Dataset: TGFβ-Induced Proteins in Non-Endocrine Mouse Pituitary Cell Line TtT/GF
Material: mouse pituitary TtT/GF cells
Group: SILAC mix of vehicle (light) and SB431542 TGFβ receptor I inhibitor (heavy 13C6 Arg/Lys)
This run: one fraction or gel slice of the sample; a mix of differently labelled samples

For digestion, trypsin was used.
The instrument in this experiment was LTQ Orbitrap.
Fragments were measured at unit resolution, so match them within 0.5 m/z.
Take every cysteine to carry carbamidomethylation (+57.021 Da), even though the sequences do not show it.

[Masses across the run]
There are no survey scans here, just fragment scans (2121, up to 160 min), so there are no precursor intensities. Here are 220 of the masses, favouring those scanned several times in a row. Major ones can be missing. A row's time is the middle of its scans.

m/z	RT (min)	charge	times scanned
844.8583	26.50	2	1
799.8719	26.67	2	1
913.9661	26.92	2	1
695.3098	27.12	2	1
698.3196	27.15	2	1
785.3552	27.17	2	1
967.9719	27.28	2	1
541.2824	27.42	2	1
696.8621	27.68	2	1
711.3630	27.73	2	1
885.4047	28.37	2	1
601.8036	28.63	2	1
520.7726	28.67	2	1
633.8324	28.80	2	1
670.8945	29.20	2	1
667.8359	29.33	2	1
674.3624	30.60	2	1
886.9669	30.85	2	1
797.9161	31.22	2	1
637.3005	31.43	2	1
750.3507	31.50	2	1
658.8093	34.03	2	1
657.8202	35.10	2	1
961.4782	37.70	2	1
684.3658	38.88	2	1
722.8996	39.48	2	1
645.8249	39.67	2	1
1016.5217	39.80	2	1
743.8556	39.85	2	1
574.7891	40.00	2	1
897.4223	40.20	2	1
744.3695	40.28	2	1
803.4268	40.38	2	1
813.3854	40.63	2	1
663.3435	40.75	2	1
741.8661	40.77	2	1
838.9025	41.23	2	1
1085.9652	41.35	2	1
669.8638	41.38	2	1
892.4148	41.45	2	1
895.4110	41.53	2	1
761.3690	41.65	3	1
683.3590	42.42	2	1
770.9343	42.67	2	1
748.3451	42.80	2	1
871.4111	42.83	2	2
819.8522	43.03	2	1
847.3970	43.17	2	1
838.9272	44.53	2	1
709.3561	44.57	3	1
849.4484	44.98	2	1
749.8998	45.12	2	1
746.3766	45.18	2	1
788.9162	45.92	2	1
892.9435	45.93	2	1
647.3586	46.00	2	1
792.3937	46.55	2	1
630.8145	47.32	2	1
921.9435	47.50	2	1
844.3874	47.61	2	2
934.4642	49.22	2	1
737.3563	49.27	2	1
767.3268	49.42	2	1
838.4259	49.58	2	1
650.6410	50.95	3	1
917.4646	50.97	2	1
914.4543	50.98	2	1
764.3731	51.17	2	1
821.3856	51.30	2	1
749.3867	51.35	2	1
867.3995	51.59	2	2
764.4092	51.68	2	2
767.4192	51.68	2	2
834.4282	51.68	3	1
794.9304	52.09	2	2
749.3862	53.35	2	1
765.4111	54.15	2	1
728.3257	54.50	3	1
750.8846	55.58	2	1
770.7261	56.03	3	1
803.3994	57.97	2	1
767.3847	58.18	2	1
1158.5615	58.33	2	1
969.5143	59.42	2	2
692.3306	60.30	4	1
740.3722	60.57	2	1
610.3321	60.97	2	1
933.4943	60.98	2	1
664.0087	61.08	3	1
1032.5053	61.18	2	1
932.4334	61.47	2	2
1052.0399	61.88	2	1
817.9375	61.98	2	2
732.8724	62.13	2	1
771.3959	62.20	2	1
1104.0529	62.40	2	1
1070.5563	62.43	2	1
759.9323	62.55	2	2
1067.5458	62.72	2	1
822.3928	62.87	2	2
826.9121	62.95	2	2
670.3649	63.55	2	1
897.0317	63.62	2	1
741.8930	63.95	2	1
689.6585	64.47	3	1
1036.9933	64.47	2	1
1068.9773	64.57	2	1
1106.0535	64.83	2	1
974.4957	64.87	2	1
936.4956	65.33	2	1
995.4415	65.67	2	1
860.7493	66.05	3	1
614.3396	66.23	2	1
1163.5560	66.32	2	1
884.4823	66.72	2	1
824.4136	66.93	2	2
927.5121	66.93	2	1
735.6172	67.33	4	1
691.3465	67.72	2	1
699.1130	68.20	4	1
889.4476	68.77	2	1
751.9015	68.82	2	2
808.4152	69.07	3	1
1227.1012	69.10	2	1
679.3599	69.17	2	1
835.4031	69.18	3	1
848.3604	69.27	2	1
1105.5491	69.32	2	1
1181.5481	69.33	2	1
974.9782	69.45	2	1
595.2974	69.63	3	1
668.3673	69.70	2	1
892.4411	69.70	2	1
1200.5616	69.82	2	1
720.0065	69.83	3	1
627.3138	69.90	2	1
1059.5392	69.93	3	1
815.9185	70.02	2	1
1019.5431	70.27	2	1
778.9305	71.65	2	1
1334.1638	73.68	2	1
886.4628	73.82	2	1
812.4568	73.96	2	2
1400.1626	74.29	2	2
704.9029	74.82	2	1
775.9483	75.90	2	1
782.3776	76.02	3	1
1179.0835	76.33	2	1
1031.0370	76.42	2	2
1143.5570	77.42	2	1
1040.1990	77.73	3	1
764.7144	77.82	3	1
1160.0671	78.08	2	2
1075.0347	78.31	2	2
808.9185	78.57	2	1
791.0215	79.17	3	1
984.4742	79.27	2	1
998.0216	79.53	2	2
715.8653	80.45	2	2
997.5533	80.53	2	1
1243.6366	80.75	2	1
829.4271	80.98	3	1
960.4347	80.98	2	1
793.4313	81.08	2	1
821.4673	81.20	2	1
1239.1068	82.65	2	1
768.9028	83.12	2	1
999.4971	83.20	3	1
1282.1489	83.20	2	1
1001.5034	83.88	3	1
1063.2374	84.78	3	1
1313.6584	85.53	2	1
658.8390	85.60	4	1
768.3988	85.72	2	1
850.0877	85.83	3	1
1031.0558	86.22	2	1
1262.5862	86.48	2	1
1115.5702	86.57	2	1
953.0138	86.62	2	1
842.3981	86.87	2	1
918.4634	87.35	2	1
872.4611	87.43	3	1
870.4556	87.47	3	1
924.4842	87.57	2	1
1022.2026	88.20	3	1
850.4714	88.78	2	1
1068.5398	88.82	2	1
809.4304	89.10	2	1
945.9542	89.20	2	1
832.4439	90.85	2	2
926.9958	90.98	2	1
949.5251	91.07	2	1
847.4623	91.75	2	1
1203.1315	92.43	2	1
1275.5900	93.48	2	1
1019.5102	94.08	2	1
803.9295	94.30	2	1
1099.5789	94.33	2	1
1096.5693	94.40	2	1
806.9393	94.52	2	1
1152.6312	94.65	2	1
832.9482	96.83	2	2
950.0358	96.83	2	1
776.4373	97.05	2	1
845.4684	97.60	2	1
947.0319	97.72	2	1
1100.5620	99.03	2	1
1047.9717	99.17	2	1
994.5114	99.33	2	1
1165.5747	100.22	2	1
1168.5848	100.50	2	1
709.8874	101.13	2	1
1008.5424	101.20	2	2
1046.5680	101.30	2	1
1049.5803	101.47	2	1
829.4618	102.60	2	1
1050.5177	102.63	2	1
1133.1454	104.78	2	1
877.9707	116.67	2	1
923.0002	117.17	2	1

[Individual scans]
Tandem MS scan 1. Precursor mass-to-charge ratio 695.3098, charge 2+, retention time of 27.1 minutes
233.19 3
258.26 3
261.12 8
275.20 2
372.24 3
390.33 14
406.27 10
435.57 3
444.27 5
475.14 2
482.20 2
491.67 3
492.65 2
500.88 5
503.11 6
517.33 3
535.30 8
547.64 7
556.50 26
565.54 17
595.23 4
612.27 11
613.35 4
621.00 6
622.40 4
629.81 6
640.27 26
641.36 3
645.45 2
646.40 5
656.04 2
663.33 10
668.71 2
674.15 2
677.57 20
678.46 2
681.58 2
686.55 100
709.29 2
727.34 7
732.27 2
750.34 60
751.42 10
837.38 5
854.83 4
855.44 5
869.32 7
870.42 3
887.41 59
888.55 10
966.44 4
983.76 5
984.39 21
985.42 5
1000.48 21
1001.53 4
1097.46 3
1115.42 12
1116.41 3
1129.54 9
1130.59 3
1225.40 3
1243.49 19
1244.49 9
Interpreted peaks: 233.19 is a2; 261.12 is b2; 275.20 is y2; 372.24 is b3-H2O; 390.33 is b3; 406.27 is y3; 444.27 is y7^2; 475.14 is a4; 500.88 is y8^2; 503.11 is b4; 517.33 is y4-H2O; 535.30 is y4; 556.50 is y9-H2O^2; 565.54 is y9^2; 612.27 is a5; 629.81 is y10^2; 640.27 is b5; 641.36 is b5+i; 663.33 is y5; 686.55 is p-H2O^2; 709.29 is b6-H2O; 727.34 is b6; 732.27 is y6-H2O; 750.34 is y6; 751.42 is y6+i; 837.38 is b7-H2O; 855.44 is b7; 869.32 is y7-H2O; 887.41 is y7; 888.55 is y7+i; 966.44 is b8-H2O; 984.39 is b8; 985.42 is b8+i; 1000.48 is y8; 1001.53 is y8+i; 1097.46 is b9-H2O; 1115.42 is b9; 1116.41 is b9+i; 1129.54 is y9; 1130.59 is y9+i; 1243.49 is b10; 1244.49 is b10+i
Peptide call: MEELHSQEMQK
Est. probability: 99%

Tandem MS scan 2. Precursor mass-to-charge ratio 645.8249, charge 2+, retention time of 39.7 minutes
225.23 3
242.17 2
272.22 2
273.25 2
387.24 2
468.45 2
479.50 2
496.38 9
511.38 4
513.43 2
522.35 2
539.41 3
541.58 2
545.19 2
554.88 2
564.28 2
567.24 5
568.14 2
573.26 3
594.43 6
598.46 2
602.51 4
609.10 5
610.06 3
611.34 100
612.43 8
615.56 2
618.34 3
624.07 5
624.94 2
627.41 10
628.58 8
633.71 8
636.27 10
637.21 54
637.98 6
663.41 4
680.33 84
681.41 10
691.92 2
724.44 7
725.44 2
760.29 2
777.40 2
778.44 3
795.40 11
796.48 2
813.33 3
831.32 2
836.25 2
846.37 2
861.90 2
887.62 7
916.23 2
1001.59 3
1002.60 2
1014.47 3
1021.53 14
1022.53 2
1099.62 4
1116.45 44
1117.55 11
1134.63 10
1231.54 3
Interpreted peaks: 242.17 is a2; 272.22 is y2-H2O; 468.45 is a4; 496.38 is b4; 511.38 is y8^2; 567.24 is y4; 568.14 is y4+i; 594.43 is b5-NH3; 611.34 is b5; 612.43 is b5+i; 637.21 is p-H2O^2; 663.41 is y5-NH3; 680.33 is y5; 681.41 is y5+i; 724.44 is b6; 725.44 is b6+i; 777.40 is y6-H2O; 778.44 is y6-NH3; 795.40 is y6; 796.48 is y6+i; 887.62 is b7; 1001.59 is b8; 1002.60 is b8+i; 1021.53 is y8; 1022.53 is y8+i; 1099.62 is b9-NH3; 1116.45 is b9; 1134.63 is y9
Peptide call: RLPEDLYNDR
Est. probability: 99%

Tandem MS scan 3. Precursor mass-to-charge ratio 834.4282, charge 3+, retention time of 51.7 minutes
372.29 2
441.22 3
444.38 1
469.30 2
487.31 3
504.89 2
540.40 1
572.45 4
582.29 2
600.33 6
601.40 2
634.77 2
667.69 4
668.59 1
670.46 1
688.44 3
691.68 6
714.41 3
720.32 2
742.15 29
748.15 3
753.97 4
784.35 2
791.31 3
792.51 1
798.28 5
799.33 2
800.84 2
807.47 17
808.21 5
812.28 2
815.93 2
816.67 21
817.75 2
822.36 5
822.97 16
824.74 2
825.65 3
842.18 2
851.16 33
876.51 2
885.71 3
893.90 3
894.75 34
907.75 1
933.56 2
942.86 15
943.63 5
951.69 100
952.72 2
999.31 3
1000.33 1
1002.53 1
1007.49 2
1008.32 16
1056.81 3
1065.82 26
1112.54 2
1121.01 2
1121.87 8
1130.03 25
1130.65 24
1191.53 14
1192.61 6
Interpreted peaks: 487.31 is b4; 504.89 is y9^2; 600.33 is b5; 601.40 is b5+i; 688.44 is y6; 691.68 is y13^2; 714.41 is b6; 742.15 is y14^2; 807.47 is y15^2; 851.16 is y16^2; 894.75 is y17^2; 942.86 is y18-H2O^2 or y18-NH3^2; 951.69 is y18^2; 1008.32 is y19^2; 1065.82 is y20^2; 1130.03 is y21^2
Peptide call: LEEDINSSMTNSTAASR[Label:13C(6)]PPVTLR[Label:13C(6)]
Est. probability: 99%

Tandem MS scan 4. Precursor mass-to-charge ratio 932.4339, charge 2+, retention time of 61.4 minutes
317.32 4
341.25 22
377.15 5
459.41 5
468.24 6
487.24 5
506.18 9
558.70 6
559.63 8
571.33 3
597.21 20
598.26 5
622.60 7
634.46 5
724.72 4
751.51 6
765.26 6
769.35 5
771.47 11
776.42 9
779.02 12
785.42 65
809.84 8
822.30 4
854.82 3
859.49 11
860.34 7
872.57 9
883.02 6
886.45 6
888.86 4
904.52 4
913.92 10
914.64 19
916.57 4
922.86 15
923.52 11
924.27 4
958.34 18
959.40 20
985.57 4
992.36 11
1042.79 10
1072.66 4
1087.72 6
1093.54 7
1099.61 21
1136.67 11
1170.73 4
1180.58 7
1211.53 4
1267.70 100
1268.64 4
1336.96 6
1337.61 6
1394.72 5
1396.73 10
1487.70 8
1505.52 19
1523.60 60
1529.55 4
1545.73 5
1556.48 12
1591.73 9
Interpreted peaks: 341.25 is y3; 468.24 is b3; 571.33 is y5; 597.21 is b4; 598.26 is b4+i; 634.46 is y13^2; 765.26 is b6; 771.47 is y7; 779.02 is y15^2; 822.30 is b7; 872.57 is y8; 923.52 is p-H2O^2; 985.57 is y9; 992.36 is b9; 1042.79 is y10; 1093.54 is b10; 1099.61 is y11; 1170.73 is y12; 1180.58 is b11; 1267.70 is y13; 1268.64 is y13+i; 1394.72 is b13; 1396.73 is y14; 1505.52 is b14-H2O; 1523.60 is b14
Peptide call: FCCEPAGGLTSLTEPPK
Est. probability: 99%

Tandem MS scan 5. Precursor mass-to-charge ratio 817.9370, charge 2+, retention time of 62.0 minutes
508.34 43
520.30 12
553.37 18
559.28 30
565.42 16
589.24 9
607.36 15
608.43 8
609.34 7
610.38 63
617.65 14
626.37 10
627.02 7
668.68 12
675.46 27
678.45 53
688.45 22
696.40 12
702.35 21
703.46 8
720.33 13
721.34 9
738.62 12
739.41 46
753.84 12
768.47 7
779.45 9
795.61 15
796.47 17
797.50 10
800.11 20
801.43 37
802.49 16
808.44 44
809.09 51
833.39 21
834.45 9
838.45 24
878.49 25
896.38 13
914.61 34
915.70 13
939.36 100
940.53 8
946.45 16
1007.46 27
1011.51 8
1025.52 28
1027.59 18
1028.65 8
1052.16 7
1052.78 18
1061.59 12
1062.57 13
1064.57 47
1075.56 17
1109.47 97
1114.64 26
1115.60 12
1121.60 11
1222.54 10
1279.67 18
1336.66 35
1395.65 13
Interpreted peaks: 508.34 is b7-H2O; 553.37 is y5; 565.42 is b8-H2O; 610.38 is y6; 678.45 is b9-H2O; 696.40 is b9; 739.41 is y7; 779.45 is b10-H2O; 809.09 is p-H2O^2; 838.45 is y8; 878.49 is b11-H2O; 896.38 is b11; 939.36 is y9; 940.53 is y9+i; 1007.46 is b12-H2O; 1025.52 is b12; 1052.78 is y10; 1064.57 is b13-H2O; 1109.47 is y11; 1222.54 is y12; 1279.67 is y13; 1336.66 is y14; 1395.65 is b16
Peptide call: GAGIGGLGITVEGPSESK[Label:13C(6)]
Est. probability: 99%

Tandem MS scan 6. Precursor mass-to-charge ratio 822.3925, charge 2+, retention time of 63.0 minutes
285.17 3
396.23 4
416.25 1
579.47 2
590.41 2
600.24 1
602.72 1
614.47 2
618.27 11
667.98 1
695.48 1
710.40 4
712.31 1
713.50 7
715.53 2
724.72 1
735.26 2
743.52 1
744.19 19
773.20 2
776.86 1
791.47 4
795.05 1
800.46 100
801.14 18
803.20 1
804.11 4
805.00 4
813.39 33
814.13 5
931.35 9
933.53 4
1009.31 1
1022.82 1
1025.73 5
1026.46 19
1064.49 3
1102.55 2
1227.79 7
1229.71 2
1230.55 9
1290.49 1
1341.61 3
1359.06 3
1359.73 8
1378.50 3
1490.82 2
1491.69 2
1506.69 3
Interpreted peaks: 285.17 is b2; 396.23 is b3-H2O; 600.24 is b5-H2O; 618.27 is b5; 713.50 is y6; 813.39 is p-H2O^2; 931.35 is b8; 1026.46 is y9; 1230.55 is y11; 1341.61 is y12-H2O; 1359.73 is y12; 1378.50 is b12; 1506.69 is y13
Peptide call: HFEGFPTDGNFELK[Label:13C(6)]
Est. probability: 99%

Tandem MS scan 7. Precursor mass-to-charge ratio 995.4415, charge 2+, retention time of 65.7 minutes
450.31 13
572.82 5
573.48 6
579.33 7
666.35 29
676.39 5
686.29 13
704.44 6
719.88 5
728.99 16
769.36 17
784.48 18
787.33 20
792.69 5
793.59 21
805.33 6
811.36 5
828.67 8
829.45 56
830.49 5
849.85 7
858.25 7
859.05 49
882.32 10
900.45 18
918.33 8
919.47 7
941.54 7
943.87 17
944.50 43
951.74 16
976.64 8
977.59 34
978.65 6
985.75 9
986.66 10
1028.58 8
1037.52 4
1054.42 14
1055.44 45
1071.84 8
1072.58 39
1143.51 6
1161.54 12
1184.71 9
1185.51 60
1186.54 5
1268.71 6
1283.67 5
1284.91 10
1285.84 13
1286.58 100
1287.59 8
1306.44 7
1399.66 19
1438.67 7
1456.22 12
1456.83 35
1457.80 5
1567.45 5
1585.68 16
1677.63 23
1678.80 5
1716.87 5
Interpreted peaks: 450.31 is y3; 579.33 is y4; 666.35 is y5; 676.39 is a6; 686.29 is b6-H2O; 704.44 is b6; 719.88 is y12-H2O^2; 728.99 is y12^2; 784.48 is y13-H2O^2; 787.33 is b7-H2O; 793.59 is y13^2; 805.33 is b7; 811.36 is y6-H2O; 829.45 is y6; 830.49 is y6+i; 859.05 is y14^2; 900.45 is b8-H2O; 918.33 is b8; 944.50 is y7; 986.66 is p-H2O^2; 1028.58 is b9-H2O; 1054.42 is y8-H2O; 1055.44 is y8-NH3; 1072.58 is y8; 1143.51 is b10-H2O; 1161.54 is b10; 1185.51 is y9; 1186.54 is y9+i; 1268.71 is y10-H2O; 1286.58 is y10; 1287.59 is y10+i; 1306.44 is b11-H2O; 1399.66 is y11; 1438.67 is y12-H2O; 1456.83 is y12; 1457.80 is y12+i; 1585.68 is y13; 1677.63 is b14; 1678.80 is b14+i; 1716.87 is y14
Peptide call: SWMEGLTLQDYSEHCK[Label:13C(6)]
Est. probability: 99%

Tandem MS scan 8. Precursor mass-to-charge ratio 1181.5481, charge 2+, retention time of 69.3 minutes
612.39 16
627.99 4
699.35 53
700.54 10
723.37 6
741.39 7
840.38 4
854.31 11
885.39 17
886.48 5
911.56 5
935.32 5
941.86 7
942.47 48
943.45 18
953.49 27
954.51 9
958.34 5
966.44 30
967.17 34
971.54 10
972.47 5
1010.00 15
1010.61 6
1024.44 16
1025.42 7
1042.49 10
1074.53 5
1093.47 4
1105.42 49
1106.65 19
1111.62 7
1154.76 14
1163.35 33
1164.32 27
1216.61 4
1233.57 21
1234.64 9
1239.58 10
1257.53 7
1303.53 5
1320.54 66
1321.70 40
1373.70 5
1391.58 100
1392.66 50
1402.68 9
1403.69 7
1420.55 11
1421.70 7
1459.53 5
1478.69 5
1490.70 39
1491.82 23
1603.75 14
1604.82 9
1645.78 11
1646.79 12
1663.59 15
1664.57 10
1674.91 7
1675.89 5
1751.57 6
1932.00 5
Interpreted peaks: 612.39 is y5; 699.35 is y6; 700.54 is y6+i; 741.39 is b7-H2O; 854.31 is b8-H2O; 885.39 is y7; 886.48 is y7+i; 942.47 is y8; 953.49 is b9-H2O; 954.51 is b9-H2O+i; 966.44 is y17^2; 971.54 is b9; 972.47 is b9+i; 1010.00 is y18^2; 1024.44 is b10-H2O; 1025.42 is b10-H2O+i; 1042.49 is b10; 1074.53 is y19^2; 1105.42 is y9; 1111.62 is b11-H2O; 1216.61 is y10-NH3; 1233.57 is y10; 1234.64 is y10+i; 1239.58 is b12-H2O; 1257.53 is b12; 1303.53 is y11-NH3; 1320.54 is y11; 1321.70 is y11+i; 1373.70 is y12-H2O; 1391.58 is y12; 1392.66 is y12+i; 1402.68 is b13-H2O; 1420.55 is b13; 1421.70 is b13+i; 1459.53 is b14-H2O; 1490.70 is y13; 1491.82 is y13+i; 1603.75 is y14; 1604.82 is y14+i; 1645.78 is b15-H2O; 1674.91 is y15; 1675.89 is y15+i; 1932.00 is y17
Peptide call: LTESPCALVASQYGWSGNMER[Label:13C(6)]
Est. probability: 99%

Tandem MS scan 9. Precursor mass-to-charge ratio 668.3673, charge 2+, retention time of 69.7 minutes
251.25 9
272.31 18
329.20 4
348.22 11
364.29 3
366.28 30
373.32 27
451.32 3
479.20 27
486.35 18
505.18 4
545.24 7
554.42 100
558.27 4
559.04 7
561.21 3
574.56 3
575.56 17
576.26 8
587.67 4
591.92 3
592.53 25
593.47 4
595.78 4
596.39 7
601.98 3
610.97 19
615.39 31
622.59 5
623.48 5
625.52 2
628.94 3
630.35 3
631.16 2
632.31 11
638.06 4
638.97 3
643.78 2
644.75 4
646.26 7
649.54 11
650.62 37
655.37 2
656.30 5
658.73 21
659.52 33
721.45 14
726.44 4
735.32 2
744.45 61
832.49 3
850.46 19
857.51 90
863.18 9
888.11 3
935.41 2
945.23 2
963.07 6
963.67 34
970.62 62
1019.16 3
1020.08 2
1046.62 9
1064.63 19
Interpreted peaks: 272.31 is y2; 348.22 is b3-H2O; 366.28 is b3; 373.32 is y3; 451.32 is a4; 479.20 is b4; 486.35 is y4; 554.42 is y9^2; 592.53 is b5; 593.47 is b5+i; 610.97 is y10^2; 615.39 is y5; 659.52 is p-H2O^2; 721.45 is b6; 726.44 is y6-H2O; 744.45 is y6; 832.49 is b7-H2O; 850.46 is b7; 857.51 is y7; 963.67 is b8; 970.62 is y8; 1046.62 is b9-H2O; 1064.63 is b9
Peptide call: DLHLLEEITPR
Est. probability: 99%

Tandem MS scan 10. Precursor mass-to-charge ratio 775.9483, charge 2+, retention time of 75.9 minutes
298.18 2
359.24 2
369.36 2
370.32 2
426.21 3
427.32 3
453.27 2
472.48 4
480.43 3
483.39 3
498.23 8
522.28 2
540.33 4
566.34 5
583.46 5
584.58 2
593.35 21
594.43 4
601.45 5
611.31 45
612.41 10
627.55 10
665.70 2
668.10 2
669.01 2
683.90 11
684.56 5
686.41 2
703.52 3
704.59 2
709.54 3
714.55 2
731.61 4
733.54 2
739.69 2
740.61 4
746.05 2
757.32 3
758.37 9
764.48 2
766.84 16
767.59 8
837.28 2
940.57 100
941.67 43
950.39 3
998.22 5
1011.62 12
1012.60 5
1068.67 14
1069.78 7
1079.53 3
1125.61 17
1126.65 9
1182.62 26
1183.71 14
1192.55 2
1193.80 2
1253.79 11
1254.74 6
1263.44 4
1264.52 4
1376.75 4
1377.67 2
Interpreted peaks: 359.24 is y3; 369.36 is b4; 426.21 is b5; 472.48 is y4; 483.39 is b6; 522.28 is b7-H2O; 540.33 is b7; 593.35 is b8-H2O; 594.43 is b8-H2O+i; 601.45 is y5; 611.31 is b8; 612.41 is b8+i; 627.55 is y13^2; 683.90 is y14^2; 714.55 is y6; 740.61 is y15^2; 766.84 is p-H2O^2; 940.57 is y8; 941.67 is y8+i; 1011.62 is y9; 1012.60 is y9+i; 1068.67 is y10; 1069.78 is y10+i; 1079.53 is b12; 1125.61 is y11; 1126.65 is y11+i; 1182.62 is y12; 1183.71 is y12+i; 1192.55 is b13; 1253.79 is y13; 1254.74 is y13+i; 1376.75 is b15; 1377.67 is b15+i
Peptide call: ALIAGGGAPEIELALR
Est. probability: 99%

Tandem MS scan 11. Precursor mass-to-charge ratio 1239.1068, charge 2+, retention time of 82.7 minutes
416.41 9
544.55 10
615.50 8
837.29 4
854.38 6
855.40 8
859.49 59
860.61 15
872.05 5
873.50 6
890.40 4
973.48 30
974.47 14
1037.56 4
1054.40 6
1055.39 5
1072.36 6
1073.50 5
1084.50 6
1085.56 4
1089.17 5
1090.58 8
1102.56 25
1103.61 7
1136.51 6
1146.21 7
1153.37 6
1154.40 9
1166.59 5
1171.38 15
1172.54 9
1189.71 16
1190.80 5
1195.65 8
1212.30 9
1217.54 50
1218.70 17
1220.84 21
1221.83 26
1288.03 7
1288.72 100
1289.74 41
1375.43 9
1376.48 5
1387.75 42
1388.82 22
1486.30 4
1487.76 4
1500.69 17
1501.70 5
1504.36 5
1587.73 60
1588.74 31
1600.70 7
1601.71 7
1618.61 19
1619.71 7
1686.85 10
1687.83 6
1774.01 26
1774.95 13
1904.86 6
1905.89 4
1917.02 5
Interpreted peaks: 416.41 is y4; 544.55 is y5; 615.50 is y6; 859.49 is y8; 860.61 is y8+i; 873.50 is b10-NH3; 890.40 is b10; 973.48 is y9; 974.47 is y9+i; 1072.36 is b12-H2O; 1084.50 is y10-H2O; 1089.17 is y22^2; 1090.58 is b12; 1102.56 is y10; 1103.61 is y10+i; 1146.21 is y23^2; 1171.38 is b13-H2O; 1189.71 is b13 or y24^2; 1217.54 is y11; 1218.70 is y11+i; 1288.72 is y12; 1289.74 is y12+i; 1375.43 is b15; 1376.48 is b15+i; 1387.75 is y13; 1388.82 is y13+i; 1487.76 is b16-NH3; 1500.69 is y14; 1501.70 is y14+i; 1587.73 is y15; 1588.74 is y15+i; 1600.70 is b17-H2O; 1601.71 is b17-NH3; 1618.61 is b17; 1619.71 is b17+i; 1686.85 is y16; 1774.01 is y17; 1774.95 is y17+i; 1904.86 is y18; 1917.02 is b20-NH3
Peptide call: VSNGAGSMSVSLVADENPFAQGALR
Est. probability: 99%

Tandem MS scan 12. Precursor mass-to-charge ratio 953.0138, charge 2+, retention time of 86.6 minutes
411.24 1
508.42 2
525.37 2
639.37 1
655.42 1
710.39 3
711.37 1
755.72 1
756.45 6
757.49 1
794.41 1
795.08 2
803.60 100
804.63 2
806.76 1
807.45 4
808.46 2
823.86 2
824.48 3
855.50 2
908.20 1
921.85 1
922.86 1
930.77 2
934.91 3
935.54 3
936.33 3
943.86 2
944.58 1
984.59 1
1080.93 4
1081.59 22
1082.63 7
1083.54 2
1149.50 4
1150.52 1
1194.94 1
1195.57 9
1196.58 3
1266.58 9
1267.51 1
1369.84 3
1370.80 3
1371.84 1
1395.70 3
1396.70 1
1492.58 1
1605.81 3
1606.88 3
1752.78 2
Interpreted peaks: 639.37 is b5; 655.42 is y5; 710.39 is b6; 711.37 is b6+i; 756.45 is y6; 757.49 is y6+i; 803.60 is y14^2; 807.45 is b7-NH3; 808.46 is b7-NH3+i; 824.48 is b7; 855.50 is y7; 1081.59 is y9; 1082.63 is y9+i; 1149.50 is b10; 1150.52 is b10+i; 1195.57 is y10; 1196.58 is y10+i; 1266.58 is y11; 1267.51 is y11+i; 1395.70 is y12; 1396.70 is y12+i; 1605.81 is y14; 1606.88 is y14+i
Peptide call: WLPLEANPEVTNQFLK[Label:13C(6)]
Est. probability: 99%

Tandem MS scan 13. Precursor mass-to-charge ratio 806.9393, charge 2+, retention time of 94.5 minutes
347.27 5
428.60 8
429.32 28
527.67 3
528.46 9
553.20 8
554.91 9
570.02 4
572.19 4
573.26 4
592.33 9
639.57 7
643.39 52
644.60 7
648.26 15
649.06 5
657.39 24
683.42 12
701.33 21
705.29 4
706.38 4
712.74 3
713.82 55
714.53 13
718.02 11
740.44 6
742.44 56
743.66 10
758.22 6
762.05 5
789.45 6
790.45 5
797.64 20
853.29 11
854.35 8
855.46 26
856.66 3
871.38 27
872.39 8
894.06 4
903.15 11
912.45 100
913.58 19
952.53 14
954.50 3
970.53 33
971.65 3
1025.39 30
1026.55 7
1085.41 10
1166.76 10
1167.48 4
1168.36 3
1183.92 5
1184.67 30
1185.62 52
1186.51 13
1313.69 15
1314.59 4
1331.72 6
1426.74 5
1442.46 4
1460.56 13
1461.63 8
Interpreted peaks: 429.32 is y3; 528.46 is y4; 643.39 is y5; 657.39 is y11^2; 683.42 is b6-H2O; 701.33 is b6; 713.82 is y12^2; 740.44 is b7-H2O; 742.44 is y6; 855.46 is y7; 871.38 is b8; 872.39 is b8+i; 912.45 is y8; 913.58 is y8+i; 952.53 is b9-H2O; 970.53 is b9; 971.65 is b9+i; 1184.67 is b11; 1185.62 is y10; 1186.51 is y10+i; 1313.69 is y11; 1331.72 is b12; 1426.74 is y12
Peptide call: SVLQCLGIVDVFEK[Label:13C(6)]
Est. probability: 99%

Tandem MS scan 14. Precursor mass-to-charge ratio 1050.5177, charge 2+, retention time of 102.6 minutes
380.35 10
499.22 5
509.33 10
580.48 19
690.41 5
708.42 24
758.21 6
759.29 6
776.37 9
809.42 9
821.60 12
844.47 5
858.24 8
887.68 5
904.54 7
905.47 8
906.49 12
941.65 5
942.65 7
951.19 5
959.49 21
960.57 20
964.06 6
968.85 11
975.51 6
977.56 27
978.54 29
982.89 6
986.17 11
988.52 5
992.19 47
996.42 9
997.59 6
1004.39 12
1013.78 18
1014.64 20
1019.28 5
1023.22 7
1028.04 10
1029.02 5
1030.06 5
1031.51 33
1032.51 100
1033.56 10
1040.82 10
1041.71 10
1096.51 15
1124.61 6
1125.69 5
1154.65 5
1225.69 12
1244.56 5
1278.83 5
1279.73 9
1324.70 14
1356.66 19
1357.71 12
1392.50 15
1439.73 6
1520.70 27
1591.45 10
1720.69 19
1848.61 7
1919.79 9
Interpreted peaks: 380.35 is y3; 509.33 is y4; 580.48 is y5; 690.41 is y6-H2O; 708.42 is y6; 758.21 is b7-H2O; 759.29 is b7-NH3; 776.37 is b7; 821.60 is y7; 858.24 is b8-NH3; 1004.39 is b9; 1041.71 is p-H2O^2; 1096.51 is y9; 1225.69 is y10; 1279.73 is b11; 1324.70 is y11; 1392.50 is b12; 1520.70 is b13; 1720.69 is b15; 1919.79 is b17
Peptide call: NTVMCAVVEQFLQAEQAR[Label:13C(6)]
Est. probability: 99%

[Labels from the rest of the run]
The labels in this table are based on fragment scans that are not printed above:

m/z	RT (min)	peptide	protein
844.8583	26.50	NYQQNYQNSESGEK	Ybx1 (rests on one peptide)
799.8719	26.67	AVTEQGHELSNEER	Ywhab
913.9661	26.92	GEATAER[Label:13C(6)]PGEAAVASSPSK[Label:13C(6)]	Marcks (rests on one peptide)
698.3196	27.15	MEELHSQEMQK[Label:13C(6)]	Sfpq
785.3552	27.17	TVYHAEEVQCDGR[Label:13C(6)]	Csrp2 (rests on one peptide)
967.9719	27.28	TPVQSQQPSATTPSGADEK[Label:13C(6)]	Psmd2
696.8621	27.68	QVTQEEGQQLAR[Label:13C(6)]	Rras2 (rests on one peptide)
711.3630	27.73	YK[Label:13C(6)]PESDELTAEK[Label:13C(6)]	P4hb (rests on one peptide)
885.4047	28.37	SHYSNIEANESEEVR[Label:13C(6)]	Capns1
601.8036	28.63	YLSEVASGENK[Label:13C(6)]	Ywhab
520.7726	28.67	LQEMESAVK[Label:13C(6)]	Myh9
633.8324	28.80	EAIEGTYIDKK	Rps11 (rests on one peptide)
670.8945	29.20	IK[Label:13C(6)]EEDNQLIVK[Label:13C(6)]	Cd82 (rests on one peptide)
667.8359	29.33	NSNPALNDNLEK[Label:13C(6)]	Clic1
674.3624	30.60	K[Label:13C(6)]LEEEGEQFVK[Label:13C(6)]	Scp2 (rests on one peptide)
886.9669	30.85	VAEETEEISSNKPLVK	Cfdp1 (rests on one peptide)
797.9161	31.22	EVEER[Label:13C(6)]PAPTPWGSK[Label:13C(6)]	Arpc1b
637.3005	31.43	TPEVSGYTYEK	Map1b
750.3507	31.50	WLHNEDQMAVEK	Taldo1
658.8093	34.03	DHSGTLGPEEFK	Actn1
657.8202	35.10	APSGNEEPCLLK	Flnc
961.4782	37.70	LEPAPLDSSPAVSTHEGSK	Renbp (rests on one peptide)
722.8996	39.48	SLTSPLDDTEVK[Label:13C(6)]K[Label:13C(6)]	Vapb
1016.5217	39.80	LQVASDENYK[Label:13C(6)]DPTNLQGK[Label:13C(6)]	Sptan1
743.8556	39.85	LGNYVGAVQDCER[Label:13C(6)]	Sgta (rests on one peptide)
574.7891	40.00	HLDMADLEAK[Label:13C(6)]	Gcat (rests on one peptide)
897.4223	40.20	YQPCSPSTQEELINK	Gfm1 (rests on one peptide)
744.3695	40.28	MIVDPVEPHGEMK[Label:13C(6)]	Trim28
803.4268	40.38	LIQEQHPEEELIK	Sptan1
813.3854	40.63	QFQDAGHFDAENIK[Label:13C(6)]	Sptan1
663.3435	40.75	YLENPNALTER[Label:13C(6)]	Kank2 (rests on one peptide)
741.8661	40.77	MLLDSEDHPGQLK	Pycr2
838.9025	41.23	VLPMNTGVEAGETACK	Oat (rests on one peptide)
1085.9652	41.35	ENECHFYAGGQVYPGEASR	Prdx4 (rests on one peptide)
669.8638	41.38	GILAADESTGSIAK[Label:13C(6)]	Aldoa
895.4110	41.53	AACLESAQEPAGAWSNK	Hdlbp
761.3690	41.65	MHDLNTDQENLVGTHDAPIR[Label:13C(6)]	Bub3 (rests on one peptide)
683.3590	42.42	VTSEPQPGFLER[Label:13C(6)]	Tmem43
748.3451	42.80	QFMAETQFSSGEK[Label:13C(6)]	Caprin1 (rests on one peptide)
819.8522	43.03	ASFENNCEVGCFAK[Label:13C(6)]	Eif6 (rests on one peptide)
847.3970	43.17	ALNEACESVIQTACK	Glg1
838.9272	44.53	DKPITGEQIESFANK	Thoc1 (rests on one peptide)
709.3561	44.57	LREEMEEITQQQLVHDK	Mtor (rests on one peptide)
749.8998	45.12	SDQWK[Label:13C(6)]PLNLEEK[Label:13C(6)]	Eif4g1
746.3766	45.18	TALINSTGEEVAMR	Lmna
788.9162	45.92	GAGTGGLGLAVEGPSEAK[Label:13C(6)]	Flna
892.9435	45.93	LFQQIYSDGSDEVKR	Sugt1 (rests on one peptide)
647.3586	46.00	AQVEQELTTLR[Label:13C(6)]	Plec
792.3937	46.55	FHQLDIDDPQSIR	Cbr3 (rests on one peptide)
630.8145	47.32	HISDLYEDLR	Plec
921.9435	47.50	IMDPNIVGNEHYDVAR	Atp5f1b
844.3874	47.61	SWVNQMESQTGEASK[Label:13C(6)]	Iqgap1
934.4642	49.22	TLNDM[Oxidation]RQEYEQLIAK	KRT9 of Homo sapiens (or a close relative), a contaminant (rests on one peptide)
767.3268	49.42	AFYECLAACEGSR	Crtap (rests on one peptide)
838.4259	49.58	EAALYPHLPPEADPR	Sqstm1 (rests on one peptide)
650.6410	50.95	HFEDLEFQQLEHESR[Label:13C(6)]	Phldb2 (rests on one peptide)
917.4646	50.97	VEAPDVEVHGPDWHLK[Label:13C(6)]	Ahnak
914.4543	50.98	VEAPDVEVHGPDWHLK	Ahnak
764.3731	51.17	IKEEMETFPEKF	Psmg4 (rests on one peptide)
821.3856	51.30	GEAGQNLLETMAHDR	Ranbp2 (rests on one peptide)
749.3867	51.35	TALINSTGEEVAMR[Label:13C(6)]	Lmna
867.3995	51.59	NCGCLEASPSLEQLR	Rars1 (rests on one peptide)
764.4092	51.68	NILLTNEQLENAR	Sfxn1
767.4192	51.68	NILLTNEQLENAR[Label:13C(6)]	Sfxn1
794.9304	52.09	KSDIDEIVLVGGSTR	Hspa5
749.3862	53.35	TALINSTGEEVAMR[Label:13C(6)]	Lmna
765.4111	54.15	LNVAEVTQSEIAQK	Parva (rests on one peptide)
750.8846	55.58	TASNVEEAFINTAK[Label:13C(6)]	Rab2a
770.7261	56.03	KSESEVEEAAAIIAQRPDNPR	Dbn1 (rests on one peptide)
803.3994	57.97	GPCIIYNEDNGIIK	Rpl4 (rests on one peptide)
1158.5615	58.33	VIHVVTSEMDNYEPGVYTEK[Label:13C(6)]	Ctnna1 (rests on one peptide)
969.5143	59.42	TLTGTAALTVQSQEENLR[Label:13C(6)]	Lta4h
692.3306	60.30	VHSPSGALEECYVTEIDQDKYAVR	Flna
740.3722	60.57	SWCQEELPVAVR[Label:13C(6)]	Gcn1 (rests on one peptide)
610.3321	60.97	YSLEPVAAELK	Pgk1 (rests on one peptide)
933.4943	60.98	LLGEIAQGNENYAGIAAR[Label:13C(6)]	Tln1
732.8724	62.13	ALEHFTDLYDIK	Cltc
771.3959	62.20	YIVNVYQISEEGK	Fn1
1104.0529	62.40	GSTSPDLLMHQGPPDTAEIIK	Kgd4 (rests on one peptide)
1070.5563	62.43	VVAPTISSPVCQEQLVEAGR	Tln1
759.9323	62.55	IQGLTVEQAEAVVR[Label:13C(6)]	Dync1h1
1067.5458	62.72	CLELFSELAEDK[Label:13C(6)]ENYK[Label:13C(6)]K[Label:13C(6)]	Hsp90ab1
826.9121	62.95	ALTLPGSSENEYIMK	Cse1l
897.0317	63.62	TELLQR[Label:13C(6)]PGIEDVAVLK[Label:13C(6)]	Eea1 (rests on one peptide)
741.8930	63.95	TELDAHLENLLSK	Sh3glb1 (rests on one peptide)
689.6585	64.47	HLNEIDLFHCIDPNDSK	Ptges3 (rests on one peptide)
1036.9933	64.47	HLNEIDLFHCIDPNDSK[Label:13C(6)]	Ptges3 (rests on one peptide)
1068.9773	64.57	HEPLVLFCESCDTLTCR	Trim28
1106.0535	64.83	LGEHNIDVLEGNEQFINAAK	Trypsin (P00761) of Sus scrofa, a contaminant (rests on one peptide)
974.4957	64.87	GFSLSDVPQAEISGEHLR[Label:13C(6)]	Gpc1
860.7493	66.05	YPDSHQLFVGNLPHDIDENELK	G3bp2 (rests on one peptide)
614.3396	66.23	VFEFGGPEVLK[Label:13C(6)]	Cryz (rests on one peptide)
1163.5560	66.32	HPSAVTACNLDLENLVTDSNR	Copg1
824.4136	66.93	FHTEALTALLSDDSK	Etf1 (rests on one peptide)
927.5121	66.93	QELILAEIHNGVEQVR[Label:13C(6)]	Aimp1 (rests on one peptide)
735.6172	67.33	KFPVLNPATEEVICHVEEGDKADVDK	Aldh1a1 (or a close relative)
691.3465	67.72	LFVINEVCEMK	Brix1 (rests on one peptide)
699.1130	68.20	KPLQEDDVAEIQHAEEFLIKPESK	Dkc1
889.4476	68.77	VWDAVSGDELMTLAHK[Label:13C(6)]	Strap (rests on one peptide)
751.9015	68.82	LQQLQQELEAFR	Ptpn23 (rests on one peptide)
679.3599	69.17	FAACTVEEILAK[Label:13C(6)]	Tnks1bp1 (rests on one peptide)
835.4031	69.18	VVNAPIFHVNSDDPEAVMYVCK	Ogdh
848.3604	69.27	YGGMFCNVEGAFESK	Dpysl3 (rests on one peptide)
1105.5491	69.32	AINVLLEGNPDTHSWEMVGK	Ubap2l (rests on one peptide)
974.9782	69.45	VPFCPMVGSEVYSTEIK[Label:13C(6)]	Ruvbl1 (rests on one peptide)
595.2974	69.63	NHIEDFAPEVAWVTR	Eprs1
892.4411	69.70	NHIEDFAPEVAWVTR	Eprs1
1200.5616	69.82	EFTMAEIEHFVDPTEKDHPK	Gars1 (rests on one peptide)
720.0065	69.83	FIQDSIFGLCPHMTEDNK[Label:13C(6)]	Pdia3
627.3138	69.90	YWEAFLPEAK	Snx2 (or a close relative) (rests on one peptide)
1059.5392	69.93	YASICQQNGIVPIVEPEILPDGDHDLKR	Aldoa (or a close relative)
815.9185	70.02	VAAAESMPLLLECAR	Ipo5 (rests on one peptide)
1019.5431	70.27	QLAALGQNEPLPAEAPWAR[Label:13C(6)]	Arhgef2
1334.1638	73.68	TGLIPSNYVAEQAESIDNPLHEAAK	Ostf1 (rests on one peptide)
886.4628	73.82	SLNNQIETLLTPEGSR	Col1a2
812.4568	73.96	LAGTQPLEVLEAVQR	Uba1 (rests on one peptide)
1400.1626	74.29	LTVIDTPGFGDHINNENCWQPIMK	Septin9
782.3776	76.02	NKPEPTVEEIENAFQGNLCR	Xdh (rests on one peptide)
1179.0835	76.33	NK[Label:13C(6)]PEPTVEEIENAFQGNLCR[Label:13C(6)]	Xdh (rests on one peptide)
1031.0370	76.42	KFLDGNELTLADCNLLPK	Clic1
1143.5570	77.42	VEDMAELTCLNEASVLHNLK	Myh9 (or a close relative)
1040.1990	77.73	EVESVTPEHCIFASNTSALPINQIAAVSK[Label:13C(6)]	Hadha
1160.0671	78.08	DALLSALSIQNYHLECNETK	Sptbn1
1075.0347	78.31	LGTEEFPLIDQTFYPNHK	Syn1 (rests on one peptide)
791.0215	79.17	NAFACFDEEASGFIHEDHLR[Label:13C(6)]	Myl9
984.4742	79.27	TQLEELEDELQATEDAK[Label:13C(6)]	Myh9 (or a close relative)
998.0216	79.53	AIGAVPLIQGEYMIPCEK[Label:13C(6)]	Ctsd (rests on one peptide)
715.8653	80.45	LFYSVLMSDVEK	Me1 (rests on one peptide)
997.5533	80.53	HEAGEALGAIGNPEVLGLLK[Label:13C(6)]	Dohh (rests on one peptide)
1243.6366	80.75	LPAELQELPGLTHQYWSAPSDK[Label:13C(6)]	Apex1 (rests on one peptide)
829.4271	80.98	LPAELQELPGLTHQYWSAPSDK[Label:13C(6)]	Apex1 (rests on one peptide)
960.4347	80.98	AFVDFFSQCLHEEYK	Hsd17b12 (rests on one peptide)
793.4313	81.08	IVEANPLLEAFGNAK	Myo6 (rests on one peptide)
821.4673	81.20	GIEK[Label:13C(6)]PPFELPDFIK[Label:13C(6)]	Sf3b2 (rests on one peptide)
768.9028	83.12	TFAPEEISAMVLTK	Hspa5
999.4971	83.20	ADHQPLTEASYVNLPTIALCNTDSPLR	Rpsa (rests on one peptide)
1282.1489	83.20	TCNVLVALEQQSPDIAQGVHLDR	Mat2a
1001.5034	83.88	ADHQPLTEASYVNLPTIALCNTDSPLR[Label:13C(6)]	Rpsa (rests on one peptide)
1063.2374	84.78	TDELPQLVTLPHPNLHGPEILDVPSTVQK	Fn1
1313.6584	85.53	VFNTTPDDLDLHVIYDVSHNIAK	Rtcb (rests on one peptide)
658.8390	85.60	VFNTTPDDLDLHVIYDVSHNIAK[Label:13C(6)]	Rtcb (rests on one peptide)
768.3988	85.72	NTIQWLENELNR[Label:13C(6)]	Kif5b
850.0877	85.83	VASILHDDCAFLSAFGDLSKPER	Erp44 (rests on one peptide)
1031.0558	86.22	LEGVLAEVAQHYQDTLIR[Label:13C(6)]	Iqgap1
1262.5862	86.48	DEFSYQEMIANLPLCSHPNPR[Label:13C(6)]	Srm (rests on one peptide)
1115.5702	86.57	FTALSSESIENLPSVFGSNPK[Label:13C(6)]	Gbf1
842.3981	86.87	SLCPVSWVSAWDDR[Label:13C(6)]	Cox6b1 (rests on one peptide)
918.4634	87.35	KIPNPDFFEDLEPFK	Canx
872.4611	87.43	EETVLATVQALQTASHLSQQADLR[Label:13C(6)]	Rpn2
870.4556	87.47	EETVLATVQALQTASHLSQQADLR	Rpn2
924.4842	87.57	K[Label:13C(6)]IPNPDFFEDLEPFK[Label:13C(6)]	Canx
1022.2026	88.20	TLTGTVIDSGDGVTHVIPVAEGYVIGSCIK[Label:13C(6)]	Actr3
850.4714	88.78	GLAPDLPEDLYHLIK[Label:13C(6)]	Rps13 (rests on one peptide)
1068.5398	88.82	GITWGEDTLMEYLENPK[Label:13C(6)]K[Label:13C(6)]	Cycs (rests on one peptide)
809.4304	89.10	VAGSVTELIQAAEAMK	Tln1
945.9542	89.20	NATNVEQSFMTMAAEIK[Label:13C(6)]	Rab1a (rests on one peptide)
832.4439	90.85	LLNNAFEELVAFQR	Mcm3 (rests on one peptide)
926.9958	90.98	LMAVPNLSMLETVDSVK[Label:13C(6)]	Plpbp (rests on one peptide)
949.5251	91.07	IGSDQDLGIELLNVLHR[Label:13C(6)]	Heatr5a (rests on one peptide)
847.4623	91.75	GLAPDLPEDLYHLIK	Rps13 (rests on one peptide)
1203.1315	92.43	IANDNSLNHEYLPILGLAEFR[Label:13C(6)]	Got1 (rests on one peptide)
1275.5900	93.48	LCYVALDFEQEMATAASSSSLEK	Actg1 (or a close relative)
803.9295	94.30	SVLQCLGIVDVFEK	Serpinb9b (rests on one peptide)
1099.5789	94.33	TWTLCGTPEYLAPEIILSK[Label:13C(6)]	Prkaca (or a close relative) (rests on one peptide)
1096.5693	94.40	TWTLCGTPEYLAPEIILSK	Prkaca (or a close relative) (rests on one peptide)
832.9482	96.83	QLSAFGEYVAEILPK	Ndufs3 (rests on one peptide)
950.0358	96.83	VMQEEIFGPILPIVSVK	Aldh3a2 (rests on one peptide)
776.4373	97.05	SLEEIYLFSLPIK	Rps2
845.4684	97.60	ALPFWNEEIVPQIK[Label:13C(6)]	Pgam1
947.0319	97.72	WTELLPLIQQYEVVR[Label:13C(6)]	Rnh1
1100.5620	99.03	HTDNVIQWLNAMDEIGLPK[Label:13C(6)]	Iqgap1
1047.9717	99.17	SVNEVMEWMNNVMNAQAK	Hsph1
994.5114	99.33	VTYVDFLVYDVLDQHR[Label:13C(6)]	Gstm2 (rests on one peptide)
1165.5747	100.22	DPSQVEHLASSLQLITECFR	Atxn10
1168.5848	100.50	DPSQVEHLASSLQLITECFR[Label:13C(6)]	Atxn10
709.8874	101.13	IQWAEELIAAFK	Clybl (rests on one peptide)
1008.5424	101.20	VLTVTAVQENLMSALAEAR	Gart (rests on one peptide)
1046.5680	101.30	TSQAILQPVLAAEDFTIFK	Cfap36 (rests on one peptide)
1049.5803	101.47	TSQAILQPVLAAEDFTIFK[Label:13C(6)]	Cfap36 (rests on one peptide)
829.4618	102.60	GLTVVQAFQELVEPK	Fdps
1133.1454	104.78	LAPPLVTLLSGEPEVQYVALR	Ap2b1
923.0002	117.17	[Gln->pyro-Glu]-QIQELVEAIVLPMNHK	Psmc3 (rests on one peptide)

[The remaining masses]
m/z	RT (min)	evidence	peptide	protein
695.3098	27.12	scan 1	MEELHSQEMQK	Sfpq
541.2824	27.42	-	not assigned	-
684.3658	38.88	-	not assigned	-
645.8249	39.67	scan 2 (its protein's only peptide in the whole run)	RLPEDLYNDR	Uqcrb (rests on one peptide)
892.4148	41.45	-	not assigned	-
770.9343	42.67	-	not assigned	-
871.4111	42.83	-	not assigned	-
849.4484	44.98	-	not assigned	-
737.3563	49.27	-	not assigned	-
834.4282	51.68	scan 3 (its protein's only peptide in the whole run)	LEEDINSSMTNSTAASR[Label:13C(6)]PPVTLR[Label:13C(6)]	Pcbp1 (rests on one peptide)
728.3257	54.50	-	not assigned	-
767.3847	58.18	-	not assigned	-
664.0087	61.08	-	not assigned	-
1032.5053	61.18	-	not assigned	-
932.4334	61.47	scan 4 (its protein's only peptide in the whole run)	FCCEPAGGLTSLTEPPK	Ndufv2 (rests on one peptide)
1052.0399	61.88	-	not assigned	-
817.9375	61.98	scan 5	GAGIGGLGITVEGPSESK[Label:13C(6)]	Flnb
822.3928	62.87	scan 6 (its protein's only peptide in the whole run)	HFEGFPTDGNFELK[Label:13C(6)]	Ptgr1 (rests on one peptide)
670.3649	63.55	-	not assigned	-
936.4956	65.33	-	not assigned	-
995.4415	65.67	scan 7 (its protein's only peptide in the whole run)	SWMEGLTLQDYSEHCK[Label:13C(6)]	Psmd14 (rests on one peptide)
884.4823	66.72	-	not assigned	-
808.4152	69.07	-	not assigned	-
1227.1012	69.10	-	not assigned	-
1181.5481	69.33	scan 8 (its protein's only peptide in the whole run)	LTESPCALVASQYGWSGNMER[Label:13C(6)]	Hsp90b1 (rests on one peptide)
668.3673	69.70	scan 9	DLHLLEEITPR	Utrn
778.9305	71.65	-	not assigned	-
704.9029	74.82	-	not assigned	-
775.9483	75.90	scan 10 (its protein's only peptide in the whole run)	ALIAGGGAPEIELALR	Cct4 (rests on one peptide)
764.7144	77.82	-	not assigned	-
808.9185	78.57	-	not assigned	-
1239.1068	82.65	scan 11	VSNGAGSMSVSLVADENPFAQGALR	Gsn
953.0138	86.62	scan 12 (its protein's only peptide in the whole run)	WLPLEANPEVTNQFLK[Label:13C(6)]	Uchl3 (or a close relative) (rests on one peptide)
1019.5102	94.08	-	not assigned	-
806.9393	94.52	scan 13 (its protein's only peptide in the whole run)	SVLQCLGIVDVFEK[Label:13C(6)]	Serpinb9b (rests on one peptide)
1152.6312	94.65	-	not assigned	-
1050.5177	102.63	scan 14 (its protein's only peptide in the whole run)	NTVMCAVVEQFLQAEQAR[Label:13C(6)]	Trim25 (rests on one peptide)
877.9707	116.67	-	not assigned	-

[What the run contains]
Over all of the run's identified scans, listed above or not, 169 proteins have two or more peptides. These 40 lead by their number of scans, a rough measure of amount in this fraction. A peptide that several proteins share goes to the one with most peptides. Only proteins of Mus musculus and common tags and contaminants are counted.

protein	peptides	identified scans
Actin, cytoplasmic 2 (Actg1, P63260) (or a close relative)	3	156
Vimentin (Vim, P20152)	4	88
Pyruvate kinase PKM (Pkm, P52480)	2	34
Plectin (Plec, Q9QXS1)	11	21
Myosin-9 (Myh9, Q8VDD5)	6	19
Elongation factor 1-alpha 1 (Eef1a1, P10126)	2	18
Heat shock cognate 71 kDa protein (Hspa8, P63017)	2	18
Talin-1 (Tln1, P26039)	9	17
Endoplasmic reticulum chaperone BiP (Hspa5, P20029)	6	15
Annexin A2 (Anxa2, P07356)	2	15
Spectrin beta chain, non-erythrocytic 1 (Sptbn1, Q62261)	7	13
Annexin A6 (Anxa6, P14824)	3	13
Cofilin-1 (Cfl1, P18760)	2	13
Phosphoglycerate mutase 1 (Pgam1, Q9DBJ1)	2	13
Bifunctional glutamate/proline--tRNA ligase (Eprs1, Q8CGC7)	5	12
Fibronectin (Fn1, P11276)	6	11
Filamin-B (Flnb, Q80X90)	7	10
AHNAK nucleoprotein (Ahnak, E9Q616)	5	10
Heat shock protein HSP 90-beta (Hsp90ab1, P11499)	4	10
Ras GTPase-activating-like protein IQGAP1 (Iqgap1, Q9JKF1)	4	9
Spectrin alpha chain, non-erythrocytic 1 (Sptan1, P16546)	4	8
Ribosome-binding protein 1 (Rrbp1, Q99PL5)	5	7
Filamin-A (Flna, Q8BTM8)	4	7
Alpha-actinin-4 (Actn4, P57780)	4	7
Transketolase (Tkt, P40142)	3	7
Prelamin-A/C (Lmna, P48678)	2	7
Elongation factor 2 (Eef2, P58252)	2	7
Calpain small subunit 1 (Capns1, O88456)	2	7
Kinesin-1 heavy chain (Kif5b, Q61768)	4	6
Nestin (Nes, Q6P5H2)	4	6
Gelsolin (Gsn, P13020)	3	6
Sideroflexin-1 (Sfxn1, Q99JR1)	3	6
Cytoplasmic dynein 1 heavy chain 1 (Dync1h1, Q9JHU4)	3	6
Chloride intracellular channel protein 1 (Clic1, Q9Z1Q5)	3	6
Heat shock protein HSP 90-alpha (Hsp90aa1, P07901)	2	6
Collagen alpha-1(XII) chain (Col12a1, Q60847)	3	5
60 kDa heat shock protein, mitochondrial (Hspd1, P63038)	3	5
Heat shock protein 105 kDa (Hsph1, Q61699)	3	5
Fatty acid synthase (Fasn, P19096)	3	5
Golgi apparatus protein 1 (Glg1, Q61543)	3	5